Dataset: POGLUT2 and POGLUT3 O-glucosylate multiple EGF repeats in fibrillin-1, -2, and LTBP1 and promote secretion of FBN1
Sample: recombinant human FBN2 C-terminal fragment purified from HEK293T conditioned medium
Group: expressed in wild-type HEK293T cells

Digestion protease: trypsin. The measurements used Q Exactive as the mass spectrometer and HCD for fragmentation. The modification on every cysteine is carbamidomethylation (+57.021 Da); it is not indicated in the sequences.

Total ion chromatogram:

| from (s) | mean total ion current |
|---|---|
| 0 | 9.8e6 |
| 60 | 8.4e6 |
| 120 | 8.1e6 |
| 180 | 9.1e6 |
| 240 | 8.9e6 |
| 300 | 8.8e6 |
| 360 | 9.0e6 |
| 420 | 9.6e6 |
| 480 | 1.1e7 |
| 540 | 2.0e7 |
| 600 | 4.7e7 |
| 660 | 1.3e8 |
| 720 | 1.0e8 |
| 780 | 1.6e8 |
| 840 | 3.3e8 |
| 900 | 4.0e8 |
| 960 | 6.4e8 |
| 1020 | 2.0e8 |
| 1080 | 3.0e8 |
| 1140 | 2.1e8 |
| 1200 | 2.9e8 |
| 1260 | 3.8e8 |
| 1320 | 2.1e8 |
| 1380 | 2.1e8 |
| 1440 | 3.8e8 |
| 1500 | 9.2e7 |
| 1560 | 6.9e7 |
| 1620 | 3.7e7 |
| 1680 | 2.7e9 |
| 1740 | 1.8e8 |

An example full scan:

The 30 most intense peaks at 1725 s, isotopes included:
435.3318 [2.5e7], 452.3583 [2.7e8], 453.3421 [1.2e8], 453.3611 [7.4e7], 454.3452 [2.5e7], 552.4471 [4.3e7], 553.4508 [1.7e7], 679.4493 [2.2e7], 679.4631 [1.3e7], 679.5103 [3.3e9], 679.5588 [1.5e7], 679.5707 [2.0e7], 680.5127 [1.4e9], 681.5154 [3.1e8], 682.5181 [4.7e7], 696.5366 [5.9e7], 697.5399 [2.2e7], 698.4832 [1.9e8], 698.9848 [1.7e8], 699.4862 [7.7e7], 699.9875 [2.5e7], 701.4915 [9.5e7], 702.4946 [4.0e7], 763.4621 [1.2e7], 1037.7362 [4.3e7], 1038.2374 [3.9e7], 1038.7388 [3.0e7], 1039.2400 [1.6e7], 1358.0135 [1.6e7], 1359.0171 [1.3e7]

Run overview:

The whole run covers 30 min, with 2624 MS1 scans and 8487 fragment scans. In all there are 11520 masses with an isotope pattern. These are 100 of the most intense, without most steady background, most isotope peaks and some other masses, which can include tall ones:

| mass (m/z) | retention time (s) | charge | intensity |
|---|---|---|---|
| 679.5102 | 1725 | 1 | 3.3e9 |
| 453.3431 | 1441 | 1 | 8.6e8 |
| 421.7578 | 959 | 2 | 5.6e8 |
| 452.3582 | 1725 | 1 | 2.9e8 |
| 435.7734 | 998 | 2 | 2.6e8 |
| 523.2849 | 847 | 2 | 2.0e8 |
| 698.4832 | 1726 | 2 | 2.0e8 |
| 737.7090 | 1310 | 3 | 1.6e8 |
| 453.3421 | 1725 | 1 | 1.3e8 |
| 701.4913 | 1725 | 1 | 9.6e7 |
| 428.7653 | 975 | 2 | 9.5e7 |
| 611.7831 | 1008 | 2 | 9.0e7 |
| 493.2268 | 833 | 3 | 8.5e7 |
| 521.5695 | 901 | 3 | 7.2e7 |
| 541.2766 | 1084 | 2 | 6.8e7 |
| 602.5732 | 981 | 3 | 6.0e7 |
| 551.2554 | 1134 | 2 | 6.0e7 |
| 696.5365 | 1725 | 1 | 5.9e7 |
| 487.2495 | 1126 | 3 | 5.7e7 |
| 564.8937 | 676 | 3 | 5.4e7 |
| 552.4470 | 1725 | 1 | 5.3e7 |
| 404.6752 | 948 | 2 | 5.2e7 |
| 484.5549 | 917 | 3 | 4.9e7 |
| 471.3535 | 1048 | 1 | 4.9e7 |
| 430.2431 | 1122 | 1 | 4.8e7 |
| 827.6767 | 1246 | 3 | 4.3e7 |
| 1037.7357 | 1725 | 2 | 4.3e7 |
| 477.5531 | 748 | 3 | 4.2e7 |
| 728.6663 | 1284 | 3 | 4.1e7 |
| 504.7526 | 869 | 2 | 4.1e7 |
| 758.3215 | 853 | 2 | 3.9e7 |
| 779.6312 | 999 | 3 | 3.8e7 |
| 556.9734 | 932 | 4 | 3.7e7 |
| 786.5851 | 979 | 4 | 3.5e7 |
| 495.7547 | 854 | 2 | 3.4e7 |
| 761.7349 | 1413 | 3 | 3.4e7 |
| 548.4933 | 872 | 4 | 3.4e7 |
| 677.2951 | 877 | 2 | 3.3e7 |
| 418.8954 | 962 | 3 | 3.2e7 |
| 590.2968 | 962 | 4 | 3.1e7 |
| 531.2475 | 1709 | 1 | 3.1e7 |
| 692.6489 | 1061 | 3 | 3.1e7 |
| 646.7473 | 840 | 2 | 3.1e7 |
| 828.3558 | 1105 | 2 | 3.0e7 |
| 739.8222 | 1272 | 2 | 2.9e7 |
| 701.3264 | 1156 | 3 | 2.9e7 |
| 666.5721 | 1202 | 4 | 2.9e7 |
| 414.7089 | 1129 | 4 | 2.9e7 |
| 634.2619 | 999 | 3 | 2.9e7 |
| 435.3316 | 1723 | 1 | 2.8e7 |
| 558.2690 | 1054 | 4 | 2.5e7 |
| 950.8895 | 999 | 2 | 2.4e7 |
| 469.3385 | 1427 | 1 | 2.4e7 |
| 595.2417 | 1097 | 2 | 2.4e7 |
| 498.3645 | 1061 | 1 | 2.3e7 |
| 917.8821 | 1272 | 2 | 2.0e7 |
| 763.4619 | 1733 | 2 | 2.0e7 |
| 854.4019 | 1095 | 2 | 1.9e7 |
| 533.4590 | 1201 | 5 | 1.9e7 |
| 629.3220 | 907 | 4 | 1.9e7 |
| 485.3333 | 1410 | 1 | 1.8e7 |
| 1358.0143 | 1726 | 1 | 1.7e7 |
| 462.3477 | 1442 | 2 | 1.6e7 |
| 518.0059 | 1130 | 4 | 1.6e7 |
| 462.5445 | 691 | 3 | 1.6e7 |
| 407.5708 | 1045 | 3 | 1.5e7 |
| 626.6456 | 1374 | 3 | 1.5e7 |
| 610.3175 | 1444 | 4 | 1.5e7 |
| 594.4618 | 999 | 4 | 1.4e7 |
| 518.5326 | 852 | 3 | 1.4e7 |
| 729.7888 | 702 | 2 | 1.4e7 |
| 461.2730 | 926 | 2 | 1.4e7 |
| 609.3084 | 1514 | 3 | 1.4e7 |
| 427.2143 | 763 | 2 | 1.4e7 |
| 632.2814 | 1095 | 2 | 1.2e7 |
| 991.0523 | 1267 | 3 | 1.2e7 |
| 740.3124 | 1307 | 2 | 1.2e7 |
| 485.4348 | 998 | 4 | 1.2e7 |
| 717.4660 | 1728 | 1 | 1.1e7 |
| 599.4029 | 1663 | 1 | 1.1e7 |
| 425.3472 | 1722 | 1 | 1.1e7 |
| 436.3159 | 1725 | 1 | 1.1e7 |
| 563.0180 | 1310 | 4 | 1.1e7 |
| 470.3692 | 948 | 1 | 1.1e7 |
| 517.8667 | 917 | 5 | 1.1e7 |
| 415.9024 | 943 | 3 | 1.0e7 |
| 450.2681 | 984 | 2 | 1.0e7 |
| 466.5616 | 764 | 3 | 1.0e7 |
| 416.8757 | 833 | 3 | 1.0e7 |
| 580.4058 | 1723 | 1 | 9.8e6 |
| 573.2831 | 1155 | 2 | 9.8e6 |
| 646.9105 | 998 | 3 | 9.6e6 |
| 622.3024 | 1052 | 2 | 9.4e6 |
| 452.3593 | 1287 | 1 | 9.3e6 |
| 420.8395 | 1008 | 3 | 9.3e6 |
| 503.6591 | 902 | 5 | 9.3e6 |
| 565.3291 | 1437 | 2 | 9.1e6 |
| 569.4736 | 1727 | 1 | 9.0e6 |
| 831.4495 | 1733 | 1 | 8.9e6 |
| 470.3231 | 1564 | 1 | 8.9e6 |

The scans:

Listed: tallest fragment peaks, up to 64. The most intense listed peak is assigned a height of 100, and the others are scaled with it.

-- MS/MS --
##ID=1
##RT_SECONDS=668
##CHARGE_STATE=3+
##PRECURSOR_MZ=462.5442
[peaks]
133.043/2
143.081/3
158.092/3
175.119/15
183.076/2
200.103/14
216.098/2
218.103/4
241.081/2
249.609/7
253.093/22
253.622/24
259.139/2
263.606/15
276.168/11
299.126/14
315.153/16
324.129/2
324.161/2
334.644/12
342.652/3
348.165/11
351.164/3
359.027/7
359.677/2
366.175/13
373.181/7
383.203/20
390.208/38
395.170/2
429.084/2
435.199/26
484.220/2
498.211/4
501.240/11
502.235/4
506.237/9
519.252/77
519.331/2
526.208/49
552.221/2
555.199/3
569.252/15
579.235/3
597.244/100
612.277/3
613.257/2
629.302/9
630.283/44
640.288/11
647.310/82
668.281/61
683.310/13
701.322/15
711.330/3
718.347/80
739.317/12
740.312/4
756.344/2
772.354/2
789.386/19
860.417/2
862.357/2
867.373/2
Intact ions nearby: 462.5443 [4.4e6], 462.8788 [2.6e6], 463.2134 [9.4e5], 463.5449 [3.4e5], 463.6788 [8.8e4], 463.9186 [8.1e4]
Explained peaks: 175.119 y1; 276.168 y2; 390.208 y3; 519.252 y4; 647.310 y5; 324.161 y5++; 718.347 y6; 359.677 y6++; 789.386 y7; 860.417 y8; 253.093 b2; 366.175 b3; 526.208 b4; 263.606 b4++; 597.244 b5; 299.126 b5++; 668.281 b6; 334.644 b6++; 739.317 b7; 867.373 b8; 158.092 y1-NH3; 259.139 y2-NH3; 373.181 y3-NH3; 501.240 y4-H2O; 629.302 y5-H2O; 630.283 y5-NH3; 315.153 y5-H2O++; 701.322 y6-NH3; 351.164 y6-NH3++; 772.354 y7-NH3; 348.165 b3-H2O; 579.235 b5-H2O; 498.211 a4; 569.252 a5; 640.288 a6; 143.081 AA internal; 200.103 AQ internal; 216.098 NT internal; 133.043 C(cam) immonium
Candidate sequences:
#1 HDLCAAAQENTR (0.99)
From: Stanniocalcin-2 (STC2, O76061)

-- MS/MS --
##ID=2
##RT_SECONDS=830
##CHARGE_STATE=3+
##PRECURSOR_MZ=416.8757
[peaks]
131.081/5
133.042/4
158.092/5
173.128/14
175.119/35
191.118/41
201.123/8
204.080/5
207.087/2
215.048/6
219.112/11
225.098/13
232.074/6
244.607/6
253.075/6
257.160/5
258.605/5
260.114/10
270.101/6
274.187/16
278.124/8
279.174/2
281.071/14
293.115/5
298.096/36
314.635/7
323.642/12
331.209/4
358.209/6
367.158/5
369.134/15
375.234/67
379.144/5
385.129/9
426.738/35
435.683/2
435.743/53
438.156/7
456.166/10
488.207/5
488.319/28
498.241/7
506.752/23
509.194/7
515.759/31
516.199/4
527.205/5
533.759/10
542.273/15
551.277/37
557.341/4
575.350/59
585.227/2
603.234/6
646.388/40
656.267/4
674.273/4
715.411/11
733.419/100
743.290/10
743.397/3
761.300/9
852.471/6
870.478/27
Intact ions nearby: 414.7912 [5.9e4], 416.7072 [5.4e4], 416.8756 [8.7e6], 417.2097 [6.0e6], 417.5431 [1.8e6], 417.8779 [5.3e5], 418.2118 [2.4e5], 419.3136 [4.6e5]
Explained peaks: 175.119 y1; 274.187 y2; 375.234 y3; 488.319 y4; 575.350 y5; 646.388 y6; 733.419 y7; 870.478 y8; 435.743 y8++; 515.759 y9++; 551.277 y10++; 219.112 b2; 379.144 b3; 516.199 b4; 258.605 b4++; 603.234 b5; 674.273 b6; 761.300 b7; 158.092 y1-NH3; 257.160 y2-NH3; 358.209 y3-NH3; 557.341 y5-H2O; 279.174 y5-H2O++; 715.411 y7-H2O; 852.471 y8-H2O; 426.738 y8-H2O++; 506.752 y9-H2O++; 542.273 y10-H2O++; 585.227 b5-H2O; 293.115 b5-H2O++; 743.290 b7-H2O; 191.118 a2; 488.207 a4; 173.128 SL-CO internal; 201.123 SL internal; 204.080 AC-CO internal; 207.087 HS-H2O internal; 225.098 HS internal; 232.074 AC internal; 270.101 CH-CO internal; 298.096 CH internal; 369.134 ACH internal; 385.129 CHS internal; 456.166 ACHS internal; 133.042 C(cam) immonium
Candidate sequences:
#1 FACHSASLTVR (0.99)
From: Non-POU domain-containing octamer-binding protein (NONO, Q15233)

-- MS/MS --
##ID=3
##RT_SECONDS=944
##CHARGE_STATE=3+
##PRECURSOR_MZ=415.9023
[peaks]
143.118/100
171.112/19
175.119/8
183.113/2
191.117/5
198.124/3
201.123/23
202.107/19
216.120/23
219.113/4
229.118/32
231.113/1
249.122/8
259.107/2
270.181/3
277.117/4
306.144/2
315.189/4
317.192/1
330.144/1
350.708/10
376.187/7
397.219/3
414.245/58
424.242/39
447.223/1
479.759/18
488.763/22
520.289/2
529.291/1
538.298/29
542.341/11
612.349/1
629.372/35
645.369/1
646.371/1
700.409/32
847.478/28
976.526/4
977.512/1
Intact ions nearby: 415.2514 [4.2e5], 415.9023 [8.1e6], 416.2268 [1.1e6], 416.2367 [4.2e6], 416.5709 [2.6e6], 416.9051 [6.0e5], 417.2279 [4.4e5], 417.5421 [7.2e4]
Explained peaks: 175.119 y1; 317.192 y3; 414.245 y4; 542.341 y5; 629.372 y6; 315.189 y6++; 700.409 y7; 350.708 y7++; 847.478 y8; 424.242 y8++; 976.526 y9; 488.763 y9++; 538.298 y10++; 171.112 b2; 270.181 b3; 397.219 y4-NH3; 612.349 y6-NH3; 479.759 y9-H2O++; 529.291 y10-H2O++; 143.118 a2; 191.117 FA-CO internal; 201.123 VE-CO internal; 219.113 FA internal; 229.118 VE internal; 249.122 EF-CO internal; 259.107 EF-H2O internal; 277.117 EF internal; 306.144 FAS internal; 376.187 VEF internal; 447.223 VEFA internal
Candidate sequences:
#1 GIVEFASKPAAR (0.99)
From: Splicing factor, proline- and glutamine-rich (SFPQ, P23246)

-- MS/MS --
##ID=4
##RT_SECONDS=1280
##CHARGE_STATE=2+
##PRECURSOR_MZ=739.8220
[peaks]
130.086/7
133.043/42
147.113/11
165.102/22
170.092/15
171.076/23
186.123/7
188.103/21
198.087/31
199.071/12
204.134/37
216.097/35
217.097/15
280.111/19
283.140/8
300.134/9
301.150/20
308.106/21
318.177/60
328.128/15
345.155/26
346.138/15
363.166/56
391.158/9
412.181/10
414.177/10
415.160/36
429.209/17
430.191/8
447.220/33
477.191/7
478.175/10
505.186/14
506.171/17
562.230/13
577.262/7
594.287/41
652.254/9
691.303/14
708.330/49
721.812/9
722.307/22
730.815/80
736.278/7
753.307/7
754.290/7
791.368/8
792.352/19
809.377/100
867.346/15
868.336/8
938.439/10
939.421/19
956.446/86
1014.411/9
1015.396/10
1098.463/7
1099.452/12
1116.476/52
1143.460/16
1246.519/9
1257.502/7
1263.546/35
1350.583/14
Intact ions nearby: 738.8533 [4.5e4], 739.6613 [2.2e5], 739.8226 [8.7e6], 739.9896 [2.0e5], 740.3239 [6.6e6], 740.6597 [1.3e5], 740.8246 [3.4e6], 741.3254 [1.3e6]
Explained peaks: 147.113 y1; 204.134 y2; 318.177 y3; 447.220 y4; 594.287 y5; 708.330 y6; 809.377 y7; 956.446 y8; 1116.476 y9; 1263.546 y10; 1350.583 y11; 216.097 b2; 363.166 b3; 130.086 y1-NH3; 186.123 y2-H2O; 301.150 y3-NH3; 429.209 y4-H2O; 430.191 y4-NH3; 577.262 y5-NH3; 691.303 y6-NH3; 791.368 y7-H2O; 792.352 y7-NH3; 938.439 y8-H2O; 939.421 y8-NH3; 1098.463 y9-H2O; 1099.452 y9-NH3; 1246.519 y10-NH3; 198.087 b2-H2O; 199.071 b2-NH3; 345.155 b3-H2O; 346.138 b3-NH3; 505.186 b4-H2O; 506.171 b4-NH3; 652.254 b5-H2O; 753.307 b6-H2O; 754.290 b6-NH3; 867.346 b7-H2O; 868.336 b7-NH3; 1014.411 b8-H2O; 1015.396 b8-NH3; 1143.460 b9-H2O; 1257.502 b10-H2O; 188.103 a2; 730.815 parent-H2O++; 280.111 FC-CO internal; 308.106 FC internal; 391.158 NFE internal; 133.043 C(cam) immonium
Candidate sequences:
#1 QSFCFTNFENGK (0.99)
From: Fibrillin-2 (FBN2, P35556)

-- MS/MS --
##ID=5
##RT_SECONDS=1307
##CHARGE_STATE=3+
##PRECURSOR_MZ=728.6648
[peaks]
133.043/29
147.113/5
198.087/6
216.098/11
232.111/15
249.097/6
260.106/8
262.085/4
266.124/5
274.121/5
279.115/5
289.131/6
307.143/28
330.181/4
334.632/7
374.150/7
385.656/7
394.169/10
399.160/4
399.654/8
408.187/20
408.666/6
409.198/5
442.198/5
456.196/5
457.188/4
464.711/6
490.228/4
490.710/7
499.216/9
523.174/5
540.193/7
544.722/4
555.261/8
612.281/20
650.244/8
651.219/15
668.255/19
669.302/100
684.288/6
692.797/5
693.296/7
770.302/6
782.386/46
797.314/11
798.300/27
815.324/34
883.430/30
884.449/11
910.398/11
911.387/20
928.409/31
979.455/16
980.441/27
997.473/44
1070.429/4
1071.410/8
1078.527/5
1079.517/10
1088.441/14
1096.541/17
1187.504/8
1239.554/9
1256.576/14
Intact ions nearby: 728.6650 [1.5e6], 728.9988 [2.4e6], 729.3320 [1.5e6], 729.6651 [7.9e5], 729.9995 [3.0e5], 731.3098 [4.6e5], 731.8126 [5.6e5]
Explained peaks: 147.113 y1; 307.143 y2; 408.187 y3; 555.261 y4; 612.281 y5; 669.302 y6; 782.386 y7; 883.430 y8; 997.473 y9; 1096.541 y10; 1256.576 y11; 266.124 b2; 540.193 b4; 668.255 b5; 334.632 b5++; 815.324 b6; 928.409 b7; 464.711 b7++; 1088.441 b8; 544.722 b8++; 1187.504 b9; 289.131 y2-H2O; 979.455 y9-H2O; 980.441 y9-NH3; 1078.527 y10-H2O; 1079.517 y10-NH3; 1239.554 y11-NH3; 249.097 b2-NH3; 523.174 b4-NH3; 262.085 b4-NH3++; 650.244 b5-H2O; 797.314 b6-H2O; 798.300 b6-NH3; 399.160 b6-H2O++; 399.654 b6-NH3++; 910.398 b7-H2O; 911.387 b7-NH3; 456.196 b7-NH3++; 1070.429 b8-H2O; 1071.410 b8-NH3; 692.797 b11-H2O++; 693.296 b11-NH3++; 198.087 NT-H2O internal; 216.098 NT internal; 232.111 CV-CO internal; 260.106 CV internal; 274.121 LC internal; 374.150 CVN internal; 133.043 C(cam) immonium
Candidate sequences:
#1 QHNCQFLCVNTIGGFTCK (0.50)
#2 QHNCQFLCVNTLGGFTCK (0.50)
From: Fibrillin-1 (FBN1, P35555) (or a close relative)

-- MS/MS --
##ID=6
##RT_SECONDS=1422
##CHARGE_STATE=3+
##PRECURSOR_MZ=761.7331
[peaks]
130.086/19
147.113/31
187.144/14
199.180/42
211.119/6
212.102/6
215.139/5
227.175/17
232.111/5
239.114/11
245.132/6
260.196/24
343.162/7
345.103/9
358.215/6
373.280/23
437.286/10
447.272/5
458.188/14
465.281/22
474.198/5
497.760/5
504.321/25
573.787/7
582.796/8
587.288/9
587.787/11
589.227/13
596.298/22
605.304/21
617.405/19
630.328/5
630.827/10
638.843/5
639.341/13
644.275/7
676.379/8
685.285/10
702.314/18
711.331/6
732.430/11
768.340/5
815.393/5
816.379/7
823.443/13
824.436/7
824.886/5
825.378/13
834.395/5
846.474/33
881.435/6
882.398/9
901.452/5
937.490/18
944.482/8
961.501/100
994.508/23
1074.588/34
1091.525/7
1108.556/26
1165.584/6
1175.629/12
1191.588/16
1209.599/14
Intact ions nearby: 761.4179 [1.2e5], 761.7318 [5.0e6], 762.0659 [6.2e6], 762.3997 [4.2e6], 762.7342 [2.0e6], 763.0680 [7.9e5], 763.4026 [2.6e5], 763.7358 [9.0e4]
Explained peaks: 147.113 y1; 260.196 y2; 373.280 y3; 187.144 y3++; 504.321 y4; 617.405 y5; 732.430 y6; 846.474 y7; 961.501 y8; 1074.588 y9; 1175.629 y10; 227.175 b2; 465.281 b4; 676.379 b6; 823.443 b7; 937.490 b8; 994.508 b9; 497.760 b9++; 1108.556 b10; 1209.599 b11; 605.304 b11++; 130.086 y1-NH3; 944.482 y8-NH3; 447.272 b4-H2O; 1091.525 b10-NH3; 1191.588 b11-H2O; 596.298 b11-H2O++; 824.886 b15-H2O++; 825.378 b15-NH3++; 881.435 b16-H2O++; 199.180 a2; 437.286 a4; 211.119 TH-CO internal; 212.102 PN internal; 215.139 IT internal; 239.114 TH internal; 245.132 IM internal; 343.162 LDN internal; 345.103 DND internal; 358.215 IML internal; 458.188 LDND internal; 474.198 NDIM internal; 644.275 PNFNGN internal
Candidate sequences:
#1 IITHPNFNGNTLDNDIMLIK (0.99)
From: Trypsin (P00761, Sus scrofa), a common contaminant

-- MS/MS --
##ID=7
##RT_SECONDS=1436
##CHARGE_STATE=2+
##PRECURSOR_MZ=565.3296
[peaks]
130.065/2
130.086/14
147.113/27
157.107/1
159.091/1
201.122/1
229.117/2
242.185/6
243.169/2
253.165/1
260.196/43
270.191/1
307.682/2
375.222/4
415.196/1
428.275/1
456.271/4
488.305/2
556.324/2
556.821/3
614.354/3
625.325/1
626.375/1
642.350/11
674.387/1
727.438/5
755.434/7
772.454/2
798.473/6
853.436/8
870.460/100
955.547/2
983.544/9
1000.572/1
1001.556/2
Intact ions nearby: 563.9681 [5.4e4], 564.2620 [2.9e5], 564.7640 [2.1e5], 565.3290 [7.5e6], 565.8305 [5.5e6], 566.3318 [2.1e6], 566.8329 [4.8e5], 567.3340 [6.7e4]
Explained peaks: 147.113 y1; 260.196 y2; 375.222 y3; 488.305 y4; 674.387 y5; 270.191 b2; 456.271 b3; 642.350 b4; 755.434 b5; 870.460 b6; 983.544 b7; 130.086 y1-NH3; 242.185 y2-H2O; 243.169 y2-NH3; 253.165 b2-NH3; 625.325 b4-NH3; 853.436 b6-NH3; 428.275 a3; 614.354 a4; 727.438 a5; 955.547 a7; 556.324 parent-H2O++; 556.821 parent-NH3++; 201.122 LD-CO internal; 229.117 LD internal; 415.196 WLD internal; 159.091 W immonium
Candidate sequences:
#1 RLWWLDLK (0.99)
From: Hemopexin (HPX, P02790)

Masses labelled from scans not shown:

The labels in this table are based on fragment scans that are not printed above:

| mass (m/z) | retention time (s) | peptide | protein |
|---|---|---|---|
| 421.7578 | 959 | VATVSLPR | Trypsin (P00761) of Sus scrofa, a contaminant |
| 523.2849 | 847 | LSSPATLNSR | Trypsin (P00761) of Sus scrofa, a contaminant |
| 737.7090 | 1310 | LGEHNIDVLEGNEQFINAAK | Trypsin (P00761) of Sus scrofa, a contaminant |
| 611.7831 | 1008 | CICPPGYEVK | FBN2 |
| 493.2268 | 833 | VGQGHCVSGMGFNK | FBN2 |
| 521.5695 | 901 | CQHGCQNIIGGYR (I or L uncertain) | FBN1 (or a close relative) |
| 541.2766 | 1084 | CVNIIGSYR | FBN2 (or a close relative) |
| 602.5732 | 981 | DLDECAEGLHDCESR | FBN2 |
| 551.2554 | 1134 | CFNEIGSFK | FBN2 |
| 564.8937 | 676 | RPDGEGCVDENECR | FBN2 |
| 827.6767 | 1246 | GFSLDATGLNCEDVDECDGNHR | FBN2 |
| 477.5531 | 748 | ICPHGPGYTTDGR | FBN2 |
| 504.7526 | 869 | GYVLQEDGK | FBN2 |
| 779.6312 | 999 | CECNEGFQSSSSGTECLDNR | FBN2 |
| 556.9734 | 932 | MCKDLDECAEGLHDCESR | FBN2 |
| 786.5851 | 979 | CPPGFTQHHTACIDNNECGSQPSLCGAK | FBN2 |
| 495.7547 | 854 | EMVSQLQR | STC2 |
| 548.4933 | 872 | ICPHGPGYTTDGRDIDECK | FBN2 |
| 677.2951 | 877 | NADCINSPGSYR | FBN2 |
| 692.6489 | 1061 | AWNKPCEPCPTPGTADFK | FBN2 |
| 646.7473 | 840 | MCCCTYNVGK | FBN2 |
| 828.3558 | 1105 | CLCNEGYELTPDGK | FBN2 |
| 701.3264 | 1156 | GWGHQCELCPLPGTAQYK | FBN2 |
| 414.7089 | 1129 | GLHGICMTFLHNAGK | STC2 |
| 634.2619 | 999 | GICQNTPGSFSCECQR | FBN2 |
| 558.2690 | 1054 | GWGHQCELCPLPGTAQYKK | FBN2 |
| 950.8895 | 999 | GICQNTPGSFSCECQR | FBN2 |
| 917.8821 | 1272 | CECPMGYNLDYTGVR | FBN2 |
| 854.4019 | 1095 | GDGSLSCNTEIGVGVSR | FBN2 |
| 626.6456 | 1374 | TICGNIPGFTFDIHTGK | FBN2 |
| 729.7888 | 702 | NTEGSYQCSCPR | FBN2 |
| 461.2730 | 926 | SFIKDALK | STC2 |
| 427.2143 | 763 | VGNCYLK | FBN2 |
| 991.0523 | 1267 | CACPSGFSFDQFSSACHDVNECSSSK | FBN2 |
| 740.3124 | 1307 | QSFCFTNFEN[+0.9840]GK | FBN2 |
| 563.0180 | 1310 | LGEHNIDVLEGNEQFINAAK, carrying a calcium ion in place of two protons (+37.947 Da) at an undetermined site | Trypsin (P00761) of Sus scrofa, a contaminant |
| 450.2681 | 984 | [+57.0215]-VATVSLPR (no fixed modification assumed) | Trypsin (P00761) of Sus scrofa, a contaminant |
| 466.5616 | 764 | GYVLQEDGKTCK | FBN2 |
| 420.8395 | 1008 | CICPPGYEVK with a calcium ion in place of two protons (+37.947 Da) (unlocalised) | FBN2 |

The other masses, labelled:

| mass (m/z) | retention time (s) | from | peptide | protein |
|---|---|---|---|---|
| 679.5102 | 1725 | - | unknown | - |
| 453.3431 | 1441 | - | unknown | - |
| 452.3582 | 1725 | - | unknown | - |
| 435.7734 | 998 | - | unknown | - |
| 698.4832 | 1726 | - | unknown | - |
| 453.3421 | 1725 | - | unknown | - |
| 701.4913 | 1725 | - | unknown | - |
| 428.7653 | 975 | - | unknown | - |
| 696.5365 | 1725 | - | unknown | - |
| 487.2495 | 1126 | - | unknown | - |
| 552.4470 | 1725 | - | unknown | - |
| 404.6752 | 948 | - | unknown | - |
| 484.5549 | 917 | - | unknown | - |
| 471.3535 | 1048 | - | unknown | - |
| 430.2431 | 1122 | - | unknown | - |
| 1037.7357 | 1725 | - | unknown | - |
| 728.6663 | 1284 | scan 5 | QHNCQFLCVNTIGGFTCK (I or L uncertain) | FBN1 (or a close relative) |
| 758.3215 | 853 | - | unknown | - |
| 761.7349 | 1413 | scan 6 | IITHPNFNGNTLDNDIMLIK | Trypsin (P00761) of Sus scrofa, a contaminant |
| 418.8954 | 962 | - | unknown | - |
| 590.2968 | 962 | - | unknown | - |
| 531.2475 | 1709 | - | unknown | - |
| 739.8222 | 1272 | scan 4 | QSFCFTNFENGK | FBN2 |
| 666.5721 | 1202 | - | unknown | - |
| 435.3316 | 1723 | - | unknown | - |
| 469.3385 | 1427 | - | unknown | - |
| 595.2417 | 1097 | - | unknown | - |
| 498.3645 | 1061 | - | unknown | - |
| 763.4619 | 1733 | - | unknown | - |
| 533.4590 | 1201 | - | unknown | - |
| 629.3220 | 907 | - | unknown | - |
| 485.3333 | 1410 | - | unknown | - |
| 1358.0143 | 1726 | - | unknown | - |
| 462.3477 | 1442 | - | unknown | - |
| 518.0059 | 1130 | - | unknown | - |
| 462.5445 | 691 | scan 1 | HDLCAAAQENTR | STC2 |
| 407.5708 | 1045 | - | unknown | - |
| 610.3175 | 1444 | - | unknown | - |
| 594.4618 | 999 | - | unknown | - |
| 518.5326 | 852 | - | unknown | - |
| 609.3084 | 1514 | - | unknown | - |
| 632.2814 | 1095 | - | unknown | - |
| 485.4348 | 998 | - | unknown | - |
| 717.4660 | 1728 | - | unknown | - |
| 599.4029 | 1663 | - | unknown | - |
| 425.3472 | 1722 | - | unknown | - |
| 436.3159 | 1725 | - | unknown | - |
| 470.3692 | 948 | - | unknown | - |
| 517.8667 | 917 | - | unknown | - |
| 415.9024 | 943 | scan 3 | GIVEFASKPAAR | SFPQ |
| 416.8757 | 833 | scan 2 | FACHSASLTVR | NONO |
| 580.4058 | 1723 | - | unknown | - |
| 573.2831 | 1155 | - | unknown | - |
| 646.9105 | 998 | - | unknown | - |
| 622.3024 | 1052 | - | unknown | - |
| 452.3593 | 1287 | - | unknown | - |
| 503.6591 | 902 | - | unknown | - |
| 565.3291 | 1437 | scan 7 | RLWWLDLK | HPX |
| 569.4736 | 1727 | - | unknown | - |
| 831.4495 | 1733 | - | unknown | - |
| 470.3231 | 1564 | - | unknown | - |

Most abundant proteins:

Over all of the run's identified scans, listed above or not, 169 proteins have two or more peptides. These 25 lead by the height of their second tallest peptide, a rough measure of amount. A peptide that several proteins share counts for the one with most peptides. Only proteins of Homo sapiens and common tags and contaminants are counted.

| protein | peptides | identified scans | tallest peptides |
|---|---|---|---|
| Trypsin (P00761, Sus scrofa), a common contaminant | 8 | 81 | 5.6e8 2.0e8 1.6e8 |
| Fibrillin-2 (FBN2, P35556) | 69 | 740 | 9.0e7 8.5e7 6.8e7 |
| Fibrillin-1 (FBN1, P35555) (or a close relative) | 4 | 37 | 7.2e7 4.1e7 1.8e6 |
| Stanniocalcin-2 (STC2, O76061) | 13 | 96 | 3.4e7 2.9e7 1.6e7 |
| Splicing factor, proline- and glutamine-rich (SFPQ, P23246) | 32 | 99 | 1.4e7 1.0e7 8.0e6 |
| Non-POU domain-containing octamer-binding protein (NONO, Q15233) | 19 | 52 | 1.0e7 7.6e6 5.6e6 |
| Hemopexin (HPX, P02790) | 22 | 101 | 9.1e6 7.5e6 7.5e6 |
| Heterogeneous nuclear ribonucleoprotein L (HNRNPL, P14866) | 23 | 85 | 9.7e6 7.4e6 6.6e6 |
| Albumin (ALB, P02769, Bos taurus), a common contaminant | 32 | 76 | 7.4e6 4.2e6 3.3e6 |
| Nidogen-1 (NID1, P14543) | 34 | 67 | 4.3e6 4.0e6 2.8e6 |
| Calsyntenin-1 (CLSTN1, O94985) | 23 | 53 | 3.3e6 3.1e6 3.1e6 |
| Elongation factor 1-alpha 1 (EEF1A1, P68104) (or a close relative) | 11 | 21 | 3.4e6 3.1e6 2.5e6 |
| Small ribosomal subunit protein uS5 (RPS2, P15880) | 6 | 14 | 4.4e6 3.1e6 1.5e6 |
| Cystathionine gamma-lyase (CTH, P32929) | 18 | 43 | 2.9e6 2.8e6 2.6e6 |
| Alpha-2-macroglobulin (A2M, Q7SIH1, Bos taurus), a common contaminant | 39 | 76 | 2.7e6 2.4e6 2.2e6 |
| Actin, cytoplasmic 1 (ACTB, P60709) | 15 | 35 | 2.7e6 2.4e6 2.1e6 |
| Zinc transporter ZIP10 (SLC39A10, Q9ULF5) | 11 | 24 | 2.6e6 2.3e6 2.1e6 |
| Splicing factor 3A subunit 1 (SF3A1, Q15459) | 22 | 43 | 3.4e6 2.2e6 2.0e6 |
| ATP-dependent RNA helicase DHX15 (DHX15, O43143) | 24 | 42 | 2.7e6 2.1e6 1.6e6 |
| Complement C3 (C3, Q2UVX4, Bos taurus), a common contaminant | 19 | 22 | 2.6e6 2.1e6 6.5e5 |
| Splicing factor 1 (SF1, Q15637) | 9 | 20 | 2.7e6 2.0e6 1.3e6 |
| Hemoglobin subunit beta (HBB, P02070, Bos taurus), a common contaminant | 9 | 18 | 3.5e6 1.9e6 1.7e6 |
| Small ribosomal subunit protein uS17 (RPS11, P62280) | 8 | 11 | 2.9e6 1.8e6 1.5e6 |
| Splicing factor 3A subunit 2 (SF3A2, Q15428) | 8 | 14 | 1.7e6 1.7e6 1.4e6 |
| Histone H2A type 1-D (H2AC7, P20671) (or a close relative) | 4 | 7 | 2.1e6 1.7e6 6.7e5 |